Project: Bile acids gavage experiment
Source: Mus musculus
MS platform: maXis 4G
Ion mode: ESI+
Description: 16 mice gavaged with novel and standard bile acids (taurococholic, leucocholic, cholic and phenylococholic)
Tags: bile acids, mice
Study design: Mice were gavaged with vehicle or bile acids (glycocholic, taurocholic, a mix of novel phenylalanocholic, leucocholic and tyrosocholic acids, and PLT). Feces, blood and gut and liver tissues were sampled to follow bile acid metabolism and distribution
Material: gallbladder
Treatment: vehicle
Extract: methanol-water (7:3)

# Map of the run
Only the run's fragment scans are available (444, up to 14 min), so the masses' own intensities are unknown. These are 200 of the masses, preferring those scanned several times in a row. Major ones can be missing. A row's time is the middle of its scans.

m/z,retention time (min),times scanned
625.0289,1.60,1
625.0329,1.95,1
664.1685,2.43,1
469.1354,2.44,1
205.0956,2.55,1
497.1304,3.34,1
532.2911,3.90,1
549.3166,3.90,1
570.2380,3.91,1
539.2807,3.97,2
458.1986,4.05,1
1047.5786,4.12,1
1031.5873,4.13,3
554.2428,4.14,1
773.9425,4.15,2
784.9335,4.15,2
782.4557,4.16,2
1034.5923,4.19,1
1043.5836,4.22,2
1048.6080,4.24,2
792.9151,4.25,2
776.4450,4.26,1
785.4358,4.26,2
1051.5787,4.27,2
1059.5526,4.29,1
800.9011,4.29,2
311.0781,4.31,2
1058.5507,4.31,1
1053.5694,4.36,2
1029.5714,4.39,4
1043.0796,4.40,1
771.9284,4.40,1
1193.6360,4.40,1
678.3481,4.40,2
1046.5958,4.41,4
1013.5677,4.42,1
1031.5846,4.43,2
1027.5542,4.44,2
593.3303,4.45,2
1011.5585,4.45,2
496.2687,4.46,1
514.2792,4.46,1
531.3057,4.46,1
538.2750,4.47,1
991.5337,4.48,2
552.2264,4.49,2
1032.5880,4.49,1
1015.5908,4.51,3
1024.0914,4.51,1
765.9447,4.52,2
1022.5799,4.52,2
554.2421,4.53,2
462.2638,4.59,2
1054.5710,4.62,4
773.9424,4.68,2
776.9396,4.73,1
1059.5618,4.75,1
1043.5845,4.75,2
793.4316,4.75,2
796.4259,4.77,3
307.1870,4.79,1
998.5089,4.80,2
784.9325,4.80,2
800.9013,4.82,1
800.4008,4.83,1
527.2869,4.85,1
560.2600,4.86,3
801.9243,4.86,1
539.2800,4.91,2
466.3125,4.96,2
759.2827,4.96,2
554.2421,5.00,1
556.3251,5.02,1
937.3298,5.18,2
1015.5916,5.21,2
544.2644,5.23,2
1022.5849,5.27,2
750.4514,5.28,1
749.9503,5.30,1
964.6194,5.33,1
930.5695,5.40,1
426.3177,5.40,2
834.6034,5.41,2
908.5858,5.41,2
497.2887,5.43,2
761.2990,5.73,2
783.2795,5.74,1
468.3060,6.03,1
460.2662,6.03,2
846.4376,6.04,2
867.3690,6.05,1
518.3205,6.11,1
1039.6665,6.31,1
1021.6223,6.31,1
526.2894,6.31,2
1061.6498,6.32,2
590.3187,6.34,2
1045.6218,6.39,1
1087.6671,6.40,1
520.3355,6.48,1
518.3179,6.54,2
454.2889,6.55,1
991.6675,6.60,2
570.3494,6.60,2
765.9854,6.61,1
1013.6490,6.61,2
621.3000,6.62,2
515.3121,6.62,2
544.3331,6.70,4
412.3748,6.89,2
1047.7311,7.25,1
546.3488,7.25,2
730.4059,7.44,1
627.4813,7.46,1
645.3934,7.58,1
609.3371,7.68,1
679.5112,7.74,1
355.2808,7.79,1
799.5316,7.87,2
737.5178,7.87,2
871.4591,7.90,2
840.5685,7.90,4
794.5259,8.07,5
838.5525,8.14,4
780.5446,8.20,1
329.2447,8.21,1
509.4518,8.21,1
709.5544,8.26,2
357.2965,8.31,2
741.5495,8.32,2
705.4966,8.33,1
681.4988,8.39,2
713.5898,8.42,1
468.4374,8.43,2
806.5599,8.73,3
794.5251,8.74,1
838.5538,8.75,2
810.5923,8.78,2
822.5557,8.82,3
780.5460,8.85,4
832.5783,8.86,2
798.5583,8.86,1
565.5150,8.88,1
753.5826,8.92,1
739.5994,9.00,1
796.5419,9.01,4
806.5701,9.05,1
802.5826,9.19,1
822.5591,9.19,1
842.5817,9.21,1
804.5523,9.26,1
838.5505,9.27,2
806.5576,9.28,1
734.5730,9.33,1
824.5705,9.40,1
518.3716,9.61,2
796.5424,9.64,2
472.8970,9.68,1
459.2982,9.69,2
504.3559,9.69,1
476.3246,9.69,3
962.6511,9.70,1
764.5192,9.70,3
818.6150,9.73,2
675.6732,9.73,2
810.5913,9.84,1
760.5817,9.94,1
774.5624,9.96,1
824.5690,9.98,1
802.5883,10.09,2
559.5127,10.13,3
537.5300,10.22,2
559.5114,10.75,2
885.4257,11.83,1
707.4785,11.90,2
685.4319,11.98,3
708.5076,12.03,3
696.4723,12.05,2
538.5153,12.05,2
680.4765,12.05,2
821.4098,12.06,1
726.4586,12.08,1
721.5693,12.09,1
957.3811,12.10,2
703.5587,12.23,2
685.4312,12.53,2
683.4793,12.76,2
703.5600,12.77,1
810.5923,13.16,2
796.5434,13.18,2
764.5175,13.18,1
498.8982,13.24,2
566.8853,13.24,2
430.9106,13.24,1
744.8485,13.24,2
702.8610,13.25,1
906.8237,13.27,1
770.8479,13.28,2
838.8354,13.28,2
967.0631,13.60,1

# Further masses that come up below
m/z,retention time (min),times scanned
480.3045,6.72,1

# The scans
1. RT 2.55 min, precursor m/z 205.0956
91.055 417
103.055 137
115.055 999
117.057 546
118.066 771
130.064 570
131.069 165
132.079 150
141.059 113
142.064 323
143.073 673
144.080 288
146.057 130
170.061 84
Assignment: [M+H]+ of Tryptophan (C11H12N2O2); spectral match. NC(Cc1c[nH]c2ccccc12)C(=O)O. (Indoles and derivatives).
Assigned peaks:
103.055 C8H7+
117.057 C8H7N+•
118.066 C8H8N+
130.064 C9H8N+ indolylmethyl (quinolinium)
142.064 C10H8N+
143.073 C10H9N+•
144.080 C10H10N+
170.061 C11H8NO+

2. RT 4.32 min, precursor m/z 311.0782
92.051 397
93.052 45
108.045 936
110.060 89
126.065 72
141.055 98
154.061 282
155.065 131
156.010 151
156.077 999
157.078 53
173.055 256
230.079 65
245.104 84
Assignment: Level 2: Sulfadimethoxine | C12H14N4O4S | [M+H]+ | COc1cc(NS(=O)(=O)c2ccc(N)cc2)nc(OC)n1 Could also be Sulfadoxine (COc1ncnc(NS(=O)(=O)c2ccc(N)cc2)c1OC). Class: Benzene and substituted derivatives.
Assigned peaks:
108.045 C6H6NO+
110.060 C6H8NO+
141.055 C7H9O3+
154.061 C6H8N3O2+
156.010 C4H4N4OS+•
156.077 C6H10N3O2+
173.055 C6H9N2O4+
245.104 C12H13N4O2+

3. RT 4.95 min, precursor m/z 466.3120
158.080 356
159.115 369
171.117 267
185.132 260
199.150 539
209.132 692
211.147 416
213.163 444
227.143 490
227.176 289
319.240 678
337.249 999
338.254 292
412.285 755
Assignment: C26H43NO6, seen as [M+H]+. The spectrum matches glycocholic acid, C1(O)CC2C(C(O)CC3CC(O)CCC32C)C2CCC(C(C)CCC(=O)NCC(=O)O)C12C (MSI level 2). Class: Steroids and steroid derivatives.
Assigned peaks:
158.080 C7H12NO3+
171.117 C13H15+
185.132 C14H17+
209.132 C16H17+
211.147 C16H19+
213.163 C16H21+
227.143 C16H19O+
319.240 C24H31+
412.285 C26H38NO3+

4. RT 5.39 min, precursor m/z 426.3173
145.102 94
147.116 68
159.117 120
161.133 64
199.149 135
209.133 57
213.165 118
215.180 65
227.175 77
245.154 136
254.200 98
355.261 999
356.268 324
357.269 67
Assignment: [M+NH4]+ of C24H40O5: cholic acid, CC(CCC(=O)O)C1CCC2C3C(O)CC4CC(O)CCC4(C)C3CC(O)C12C, or an isomer much like it. Estimated probability 0.96. Class: Steroids and steroid derivatives.
Structure candidates for C24H40O5 [M+NH4]+, most likely first:
cholic acid, CC(CCC(=O)O)C1CCC2C3C(O)CC4CC(O)CCC4(C)C3CC(O)C12C 0.44
Muricholic acid, CC(CCC(=O)O)C1CCC2C3C(O)C(O)C4CC(O)CCC4(C)C3CCC12C 0.10
CC(CCC(=O)O)C1C(O)CC2C3C(O)CC4CCCCC4(C)C3CC(O)C21C 0.07
CC(CCC(=O)O)C1CC(O)C2C3CCC4CC(O)CCC4(C)C3C(O)CC12C 0.05
1,3,12-Trihydroxycholan-24-oic acid, CC(CCC(=O)O)C1CCC2C3CCC4CC(O)CC(O)C4(C)C3CC(O)C12C 0.04
other 0.30
Assigned peaks:
145.102 C11H13+
147.116 C11H15+
159.117 C12H15+
209.133 C16H17+
213.165 C16H21+
215.180 C16H23+
355.261 C24H35O2+

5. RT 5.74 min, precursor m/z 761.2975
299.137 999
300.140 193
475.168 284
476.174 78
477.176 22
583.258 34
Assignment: [M+H]+ of C39H44N4O12; a weak lead is Bilirubin glucuronide, C=CC1=C(C)C(=Cc2[nH]c(Cc3[nH]c(C=C4NC(=O)C(C)=C4C=C)c(C)c3CCC(=O)O)c(CCC(=O)OC3OC(C(=O)O)C(O)C(O)C3O)c2C)NC1=O or something close to it. Estimated probability 0.53. Class: Tetrapyrroles and derivatives.
Structure candidates for C39H44N4O12 [M+H]+, most likely first:
Bilirubin glucuronide, C=CC1=C(C)C(=Cc2[nH]c(Cc3[nH]c(C=C4NC(=O)C(C)=C4C=C)c(C)c3CCC(=O)O)c(CCC(=O)OC3OC(C(=O)O)C(O)C(O)C3O)c2C)NC1=O 0.23
mono(glucosyluronic acid)bilirubin, C=CC1=C(C)C(=Cc2[nH]c(Cc3[nH]c(C=C4NC(=O)C(C)=C4C=C)c(C)c3CCC(=O)OC3OC(C(=O)O)C(O)C(O)C3O)c(CCC(=O)O)c2C)NC1=O 0.21
C=CC1=C(C)C(=Cc2[nH]c(Cc3[nH]c(C=C4NC(=O)C(C)=C4C=C)c(C)c3CCC(=O)O)c(CCC(=O)OC3C(O)C(O)OC(C(=O)O)C3O)c2C)NC1=O 0.03
C=CC1=C(C)C(=Cc2[nH]c(Cc3[nH]c(C=C4NC(=O)C(C)=C4C=C)c(C)c3CCC(=O)O)c(CCC(=O)OC3C(O)OC(C(=O)O)C(O)C3O)c2C)NC1=O 0.03
other 0.50
Assigned peaks:
299.137 C17H19N2O3+

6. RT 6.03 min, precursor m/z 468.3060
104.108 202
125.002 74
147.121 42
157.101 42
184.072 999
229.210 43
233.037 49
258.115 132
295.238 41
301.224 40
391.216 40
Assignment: Level 3: LPC 14:0 | C22H46NO7P | [M+H]+.
Assigned peaks:
157.101 C12H13+
184.072 C5H15NO4P+
295.238 C15H36O3P+

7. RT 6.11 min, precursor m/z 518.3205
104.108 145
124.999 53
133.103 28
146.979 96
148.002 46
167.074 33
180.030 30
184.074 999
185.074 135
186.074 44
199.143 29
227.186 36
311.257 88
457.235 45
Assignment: Likely the lipid LPC 18:3 (C26H48NO7P, [M+H]+). Estimated probability 0.71.
Assigned peaks:
104.108 C5H14NO+
124.999 C2H6O4P+
184.074 C5H15NO4P+
311.257 C19H35O3+

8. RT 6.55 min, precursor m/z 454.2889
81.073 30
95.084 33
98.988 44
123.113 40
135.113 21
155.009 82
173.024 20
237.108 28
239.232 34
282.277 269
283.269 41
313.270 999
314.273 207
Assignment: lysophosphatidylethanolamine; LPE 16:0; C21H44NO7P; [M+H]+.
Assigned peaks:
282.277 C18H36NO+

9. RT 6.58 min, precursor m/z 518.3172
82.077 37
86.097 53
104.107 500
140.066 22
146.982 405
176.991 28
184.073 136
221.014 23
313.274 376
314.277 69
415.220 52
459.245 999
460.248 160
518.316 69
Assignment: Tentative: LPC 16:0 (C24H50NO7P, [M+Na]+). The spectrum gives chain length, not branching or attachment site. Class: lysophosphatidylcholine.
Assigned peaks:
104.107 C5H14NO+
146.982 C2H5NaO4P+
176.991 C3H7NaO5P+
313.274 C19H37O3+
415.220 C19H37NaO6P+
459.245 C21H41NaO7P+
518.316 precursor

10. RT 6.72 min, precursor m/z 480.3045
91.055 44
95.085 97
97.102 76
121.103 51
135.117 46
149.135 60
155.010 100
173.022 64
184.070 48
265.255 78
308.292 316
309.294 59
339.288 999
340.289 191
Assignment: Lipid: LPE 18:1 (C23H46NO7P, [M+H]+).
Assigned peaks:
91.055 C7H7+
95.085 C7H11+
135.117 C10H15+
155.010 C3H8O5P+
308.292 C20H38NO+
339.288 C21H39O3+

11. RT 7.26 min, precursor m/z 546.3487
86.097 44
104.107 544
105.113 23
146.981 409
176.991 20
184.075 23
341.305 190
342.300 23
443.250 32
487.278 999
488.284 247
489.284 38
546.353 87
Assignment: LPC 18:0, C26H54NO7P, [M+Na]+ (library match). Class: lysophosphatidylcholine.
Assigned peaks:
86.097 C5H12N+
104.107 C5H14NO+
146.981 C2H5NaO4P+
341.305 C21H41O3+
342.300 C20H40NO3+
487.278 C23H45NaO7P+
546.353 precursor

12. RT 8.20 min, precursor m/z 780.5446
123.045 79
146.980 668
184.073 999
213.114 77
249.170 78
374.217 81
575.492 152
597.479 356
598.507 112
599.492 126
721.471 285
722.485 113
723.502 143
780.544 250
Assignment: Likely the lipid PC 36:5 (C44H78NO8P, [M+H]+). Estimated probability 0.76.
Assigned peaks:
123.045 C7H7O2+
184.073 C5H15NO4P+
249.170 C12H25O5+
722.485 C41H71O8P+•
780.544 precursor

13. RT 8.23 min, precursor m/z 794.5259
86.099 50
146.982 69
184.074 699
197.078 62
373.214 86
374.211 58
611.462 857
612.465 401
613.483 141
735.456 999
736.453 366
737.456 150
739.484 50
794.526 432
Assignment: Likely the lipid PC 34:3;O (C42H78NO9P, [M+Na]+). Estimated probability 0.88.
Assigned peaks:
146.982 C2H5NaO4P+
197.078 C8H14NaO4+
374.211 C25H28NO2+
735.456 C39H69NaO9P+
736.453 C38H68NNaO9P+
794.526 precursor

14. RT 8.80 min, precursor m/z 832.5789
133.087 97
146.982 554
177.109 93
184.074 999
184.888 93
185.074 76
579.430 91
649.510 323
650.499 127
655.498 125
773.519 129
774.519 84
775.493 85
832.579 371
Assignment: Lipid PC 40:7 (C48H82NO8P, [M+H]+); chains and positions are not fixed. Estimated probability 0.91.
Assigned peaks:
184.074 C5H15NO4P+
832.579 precursor

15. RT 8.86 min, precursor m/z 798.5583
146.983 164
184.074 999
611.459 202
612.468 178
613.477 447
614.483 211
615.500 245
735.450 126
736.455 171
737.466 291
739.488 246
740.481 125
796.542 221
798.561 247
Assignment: Likely the lipid PC 36:4;O (C44H80NO9P, [M+H]+). Estimated probability 0.84.
Assigned peaks:
146.983 C4H4O4P+
184.074 C5H15NO4P+
613.477 C32H70O8P+
739.488 C41H72O9P+
740.481 C40H71NO9P+
798.561 precursor

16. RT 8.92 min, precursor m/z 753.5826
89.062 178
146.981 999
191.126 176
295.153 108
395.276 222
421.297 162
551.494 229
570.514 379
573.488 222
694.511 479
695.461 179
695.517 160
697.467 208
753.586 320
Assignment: Likely the lipid SM 36:1;O2 (C41H83N2O6P, [M+Na]+). Estimated probability 0.76.
Assigned peaks:
146.981 C2H5NaO4P+
694.511 C38H74NNaO6P+
753.586 precursor

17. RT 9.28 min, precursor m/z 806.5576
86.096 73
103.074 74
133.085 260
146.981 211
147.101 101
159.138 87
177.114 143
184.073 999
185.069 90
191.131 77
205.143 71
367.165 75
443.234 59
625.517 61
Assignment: A weak lead: PC 38:6, C46H80NO8P, [M+H]+. A better scan would help confirm this. Estimated probability 0.68.
Assigned peaks:
86.096 C5H12N+
147.101 C7H15O3+
159.138 C9H19O2+
184.073 C5H15NO4P+
205.143 C10H21O4+
367.165 C19H28O5P+

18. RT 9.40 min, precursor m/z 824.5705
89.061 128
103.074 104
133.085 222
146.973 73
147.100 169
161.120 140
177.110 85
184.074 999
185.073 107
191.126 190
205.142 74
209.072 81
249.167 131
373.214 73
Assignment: Likely the lipid PC 38:5;O (C46H82NO9P, [M+H]+). Estimated probability 0.76.
Assigned peaks:
103.074 C5H11O2+
161.120 C11H15N+•
184.074 C5H15NO4P+
191.126 C9H19O4+
205.142 C10H21O4+

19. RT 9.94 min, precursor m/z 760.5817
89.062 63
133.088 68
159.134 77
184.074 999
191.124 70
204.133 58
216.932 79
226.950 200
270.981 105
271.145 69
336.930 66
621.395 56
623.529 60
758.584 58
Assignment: phosphatidylcholine; PC 34:1; C42H82NO8P; [M+H]+.
Assigned peaks:
271.145 C14H24O3P+

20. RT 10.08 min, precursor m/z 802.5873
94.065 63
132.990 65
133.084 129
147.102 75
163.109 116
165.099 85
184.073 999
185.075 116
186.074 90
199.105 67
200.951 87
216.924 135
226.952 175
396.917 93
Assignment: Likely the lipid PC 36:2;O (C44H84NO9P, [M+H]+). Estimated probability 0.71.
Assigned peaks:
94.065 C6H8N+
184.073 C5H15NO4P+

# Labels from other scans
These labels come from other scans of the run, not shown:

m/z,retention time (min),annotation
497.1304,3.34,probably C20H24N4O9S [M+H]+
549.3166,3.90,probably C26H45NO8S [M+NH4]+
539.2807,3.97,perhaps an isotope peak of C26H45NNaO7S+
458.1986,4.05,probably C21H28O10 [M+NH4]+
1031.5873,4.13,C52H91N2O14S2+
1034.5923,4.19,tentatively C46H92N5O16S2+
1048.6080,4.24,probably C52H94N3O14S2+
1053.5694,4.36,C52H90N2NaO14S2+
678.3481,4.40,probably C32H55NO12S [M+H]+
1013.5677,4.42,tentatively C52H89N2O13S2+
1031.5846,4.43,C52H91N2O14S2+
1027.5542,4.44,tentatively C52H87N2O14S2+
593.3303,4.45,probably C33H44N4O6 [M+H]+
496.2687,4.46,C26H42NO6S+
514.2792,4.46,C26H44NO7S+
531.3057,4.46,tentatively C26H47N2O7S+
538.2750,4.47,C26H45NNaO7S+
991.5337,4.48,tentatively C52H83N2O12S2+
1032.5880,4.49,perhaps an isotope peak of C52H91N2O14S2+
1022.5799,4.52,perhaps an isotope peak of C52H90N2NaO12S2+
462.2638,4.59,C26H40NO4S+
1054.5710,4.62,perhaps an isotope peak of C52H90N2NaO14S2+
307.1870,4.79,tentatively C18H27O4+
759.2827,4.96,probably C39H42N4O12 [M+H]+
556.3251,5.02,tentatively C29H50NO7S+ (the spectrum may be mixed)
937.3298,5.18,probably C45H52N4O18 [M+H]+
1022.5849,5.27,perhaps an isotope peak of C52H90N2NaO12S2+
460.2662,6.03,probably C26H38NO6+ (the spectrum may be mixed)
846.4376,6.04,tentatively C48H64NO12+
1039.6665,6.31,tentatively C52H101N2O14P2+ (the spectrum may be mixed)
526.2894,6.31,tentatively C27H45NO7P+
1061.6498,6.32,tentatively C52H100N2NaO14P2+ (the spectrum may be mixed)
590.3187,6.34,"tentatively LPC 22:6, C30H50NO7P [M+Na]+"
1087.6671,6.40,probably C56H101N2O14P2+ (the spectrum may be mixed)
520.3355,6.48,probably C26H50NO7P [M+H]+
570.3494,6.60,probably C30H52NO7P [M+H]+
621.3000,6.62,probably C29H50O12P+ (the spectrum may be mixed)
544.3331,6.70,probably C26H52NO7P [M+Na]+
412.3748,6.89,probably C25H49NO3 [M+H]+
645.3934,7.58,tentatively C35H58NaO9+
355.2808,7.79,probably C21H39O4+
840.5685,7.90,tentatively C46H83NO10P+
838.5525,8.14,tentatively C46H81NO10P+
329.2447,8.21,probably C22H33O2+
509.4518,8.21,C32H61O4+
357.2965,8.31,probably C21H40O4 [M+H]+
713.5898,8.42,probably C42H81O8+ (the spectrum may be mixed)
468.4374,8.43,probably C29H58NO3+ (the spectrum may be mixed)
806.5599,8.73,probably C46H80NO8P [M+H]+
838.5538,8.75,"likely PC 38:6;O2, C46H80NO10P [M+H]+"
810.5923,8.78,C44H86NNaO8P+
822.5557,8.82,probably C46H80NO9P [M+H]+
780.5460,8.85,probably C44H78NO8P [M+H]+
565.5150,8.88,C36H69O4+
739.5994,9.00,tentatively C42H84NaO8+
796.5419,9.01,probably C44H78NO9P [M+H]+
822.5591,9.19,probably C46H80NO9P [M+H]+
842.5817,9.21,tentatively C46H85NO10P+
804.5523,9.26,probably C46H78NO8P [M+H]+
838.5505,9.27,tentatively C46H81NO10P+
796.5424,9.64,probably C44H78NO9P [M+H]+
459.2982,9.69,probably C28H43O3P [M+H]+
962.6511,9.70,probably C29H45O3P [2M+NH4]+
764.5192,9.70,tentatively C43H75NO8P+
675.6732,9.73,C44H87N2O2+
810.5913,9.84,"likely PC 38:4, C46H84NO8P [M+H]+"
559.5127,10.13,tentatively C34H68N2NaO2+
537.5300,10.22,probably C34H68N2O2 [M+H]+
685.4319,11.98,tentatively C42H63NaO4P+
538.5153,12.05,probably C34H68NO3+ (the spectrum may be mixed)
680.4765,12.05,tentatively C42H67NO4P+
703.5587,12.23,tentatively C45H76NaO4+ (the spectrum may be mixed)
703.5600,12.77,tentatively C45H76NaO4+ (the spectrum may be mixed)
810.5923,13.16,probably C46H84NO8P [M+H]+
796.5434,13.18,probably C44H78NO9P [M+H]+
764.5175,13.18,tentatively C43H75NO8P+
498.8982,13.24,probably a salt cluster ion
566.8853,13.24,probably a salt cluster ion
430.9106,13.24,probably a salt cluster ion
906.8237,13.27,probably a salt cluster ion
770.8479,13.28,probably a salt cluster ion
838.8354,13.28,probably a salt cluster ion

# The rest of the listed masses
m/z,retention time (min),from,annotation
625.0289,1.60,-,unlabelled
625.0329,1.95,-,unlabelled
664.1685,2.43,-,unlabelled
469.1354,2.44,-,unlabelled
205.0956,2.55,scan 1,"putatively Tryptophan, C11H12N2O2 [M+H]+"
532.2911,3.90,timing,probably [M+H]+ of the molecule that gives 549.3166 (C26H45NO8S)
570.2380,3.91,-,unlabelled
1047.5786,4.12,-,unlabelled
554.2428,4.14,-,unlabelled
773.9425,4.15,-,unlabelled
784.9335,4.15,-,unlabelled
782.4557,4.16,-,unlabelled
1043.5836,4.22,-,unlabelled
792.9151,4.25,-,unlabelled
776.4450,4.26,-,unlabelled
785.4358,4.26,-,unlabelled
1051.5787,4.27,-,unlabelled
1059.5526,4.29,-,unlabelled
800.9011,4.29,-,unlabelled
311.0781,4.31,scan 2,"putatively Sulfadimethoxine or an isomer, C12H14N4O4S [M+H]+, often an added standard"
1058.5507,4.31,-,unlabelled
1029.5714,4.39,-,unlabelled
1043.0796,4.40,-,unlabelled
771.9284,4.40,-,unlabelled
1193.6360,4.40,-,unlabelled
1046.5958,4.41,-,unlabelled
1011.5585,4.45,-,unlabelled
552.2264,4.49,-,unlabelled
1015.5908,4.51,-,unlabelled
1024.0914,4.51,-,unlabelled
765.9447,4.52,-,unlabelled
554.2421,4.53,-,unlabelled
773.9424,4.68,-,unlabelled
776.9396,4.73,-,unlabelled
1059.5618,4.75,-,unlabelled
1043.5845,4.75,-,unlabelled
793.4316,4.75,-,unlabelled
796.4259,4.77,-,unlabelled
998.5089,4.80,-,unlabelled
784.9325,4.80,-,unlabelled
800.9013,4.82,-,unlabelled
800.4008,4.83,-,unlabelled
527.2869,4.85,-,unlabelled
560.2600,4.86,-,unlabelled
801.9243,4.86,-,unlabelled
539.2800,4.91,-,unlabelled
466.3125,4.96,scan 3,"putatively glycocholic acid, C26H43NO6 [M+H]+"
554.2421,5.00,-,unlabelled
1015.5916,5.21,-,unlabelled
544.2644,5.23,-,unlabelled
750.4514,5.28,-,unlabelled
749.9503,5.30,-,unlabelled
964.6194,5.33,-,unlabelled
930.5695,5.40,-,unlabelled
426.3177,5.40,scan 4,"cholic acid or an isomer, C24H40O5 [M+NH4]+"
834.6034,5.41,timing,probably [2M+NH4]+ of the molecule that gives 426.3177 (cholic acid or an isomer)
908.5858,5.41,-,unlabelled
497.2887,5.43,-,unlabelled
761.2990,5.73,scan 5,"tentatively Bilirubin glucuronide or an isomer, C39H44N4O12 [M+H]+"
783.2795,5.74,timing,probably [M+Na]+ of the molecule that gives 761.2990 (tentatively Bilirubin glucuronide or an isomer)
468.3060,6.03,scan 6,"LPC 14:0, C22H46NO7P [M+H]+"
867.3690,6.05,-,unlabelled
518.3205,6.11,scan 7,"likely LPC 18:3, C26H48NO7P [M+H]+"
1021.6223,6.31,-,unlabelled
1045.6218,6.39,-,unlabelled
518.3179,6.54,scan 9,"tentatively LPC 16:0 or an isomer, C24H50NO7P [M+Na]+"
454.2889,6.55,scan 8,"LPE 16:0, C21H44NO7P [M+H]+"
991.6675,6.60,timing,probably [2M+H]+ of the molecule that gives 518.3179 (tentatively LPC 16:0 or an isomer)
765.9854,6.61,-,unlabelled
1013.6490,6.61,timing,probably [2M+Na]+ of the molecule that gives 518.3179 (tentatively LPC 16:0 or an isomer)
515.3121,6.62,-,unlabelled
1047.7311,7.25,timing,probably [2M+H]+ of the molecule that gives 546.3488 (putatively LPC 18:0)
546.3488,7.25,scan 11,"putatively LPC 18:0, C26H54NO7P [M+Na]+"
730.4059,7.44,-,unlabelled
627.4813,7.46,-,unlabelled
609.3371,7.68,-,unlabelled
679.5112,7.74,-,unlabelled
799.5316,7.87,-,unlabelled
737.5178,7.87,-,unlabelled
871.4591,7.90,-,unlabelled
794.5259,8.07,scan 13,"likely PC 34:3;O, C42H78NO9P [M+Na]+"
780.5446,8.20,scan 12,"likely PC 36:5, C44H78NO8P [M+H]+"
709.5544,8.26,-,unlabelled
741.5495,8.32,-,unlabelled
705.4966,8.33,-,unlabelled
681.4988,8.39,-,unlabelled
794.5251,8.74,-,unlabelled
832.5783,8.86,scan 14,"PC 40:7, C48H82NO8P [M+H]+"
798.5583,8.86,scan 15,"likely PC 36:4;O, C44H80NO9P [M+H]+"
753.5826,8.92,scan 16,"likely SM 36:1;O2, C41H83N2O6P [M+Na]+"
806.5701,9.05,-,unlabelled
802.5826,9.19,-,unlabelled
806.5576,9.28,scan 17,"tentatively PC 38:6, C46H80NO8P [M+H]+"
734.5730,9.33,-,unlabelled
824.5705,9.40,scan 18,"likely PC 38:5;O, C46H82NO9P [M+H]+"
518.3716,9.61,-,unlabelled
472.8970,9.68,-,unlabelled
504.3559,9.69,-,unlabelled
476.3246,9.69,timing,probably [M+NH4]+ of the molecule that gives 459.2982 (C28H43O3P)
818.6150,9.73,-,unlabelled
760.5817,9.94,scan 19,"PC 34:1, C42H82NO8P [M+H]+"
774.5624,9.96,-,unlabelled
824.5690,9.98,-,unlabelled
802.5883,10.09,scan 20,"likely PC 36:2;O, C44H84NO9P [M+H]+"
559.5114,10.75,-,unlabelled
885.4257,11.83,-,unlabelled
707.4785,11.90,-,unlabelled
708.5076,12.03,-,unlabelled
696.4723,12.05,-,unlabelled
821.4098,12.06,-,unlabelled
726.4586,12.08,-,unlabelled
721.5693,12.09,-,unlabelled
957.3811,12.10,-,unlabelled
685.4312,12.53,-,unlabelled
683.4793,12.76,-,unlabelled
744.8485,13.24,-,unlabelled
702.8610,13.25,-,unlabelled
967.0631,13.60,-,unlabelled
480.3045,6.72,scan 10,"LPE 18:1, C23H46NO7P [M+H]+"

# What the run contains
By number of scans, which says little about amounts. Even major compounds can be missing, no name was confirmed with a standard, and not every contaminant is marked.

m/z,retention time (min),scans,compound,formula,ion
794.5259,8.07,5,likely PC 34:3;O,C42H78NO9P,[M+Na]+
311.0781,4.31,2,"putatively Sulfadimethoxine or an isomer, often an added standard",C12H14N4O4S,[M+H]+
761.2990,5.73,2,tentatively Bilirubin glucuronide or an isomer,C39H44N4O12,[M+H]+
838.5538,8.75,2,likely PC 38:6;O2,C46H80NO10P,[M+H]+
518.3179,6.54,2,tentatively LPC 16:0 or an isomer,C24H50NO7P,[M+Na]+
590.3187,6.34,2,tentatively LPC 22:6,C30H50NO7P,[M+Na]+
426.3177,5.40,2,cholic acid or an isomer,C24H40O5,[M+NH4]+
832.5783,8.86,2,PC 40:7,C48H82NO8P,[M+H]+
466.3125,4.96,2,putatively glycocholic acid,C26H43NO6,[M+H]+
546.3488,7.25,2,putatively LPC 18:0,C26H54NO7P,[M+Na]+
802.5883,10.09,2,likely PC 36:2;O,C44H84NO9P,[M+H]+
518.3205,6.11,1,likely LPC 18:3,C26H48NO7P,[M+H]+
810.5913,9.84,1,likely PC 38:4,C46H84NO8P,[M+H]+
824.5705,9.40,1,likely PC 38:5;O,C46H82NO9P,[M+H]+
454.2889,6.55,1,LPE 16:0,C21H44NO7P,[M+H]+
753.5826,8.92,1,likely SM 36:1;O2,C41H83N2O6P,[M+Na]+
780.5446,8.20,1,likely PC 36:5,C44H78NO8P,[M+H]+
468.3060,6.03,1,LPC 14:0,C22H46NO7P,[M+H]+
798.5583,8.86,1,likely PC 36:4;O,C44H80NO9P,[M+H]+
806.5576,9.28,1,tentatively PC 38:6,C46H80NO8P,[M+H]+
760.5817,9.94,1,PC 34:1,C42H82NO8P,[M+H]+
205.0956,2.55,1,putatively Tryptophan,C11H12N2O2,[M+H]+
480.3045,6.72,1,LPE 18:1,C23H46NO7P,[M+H]+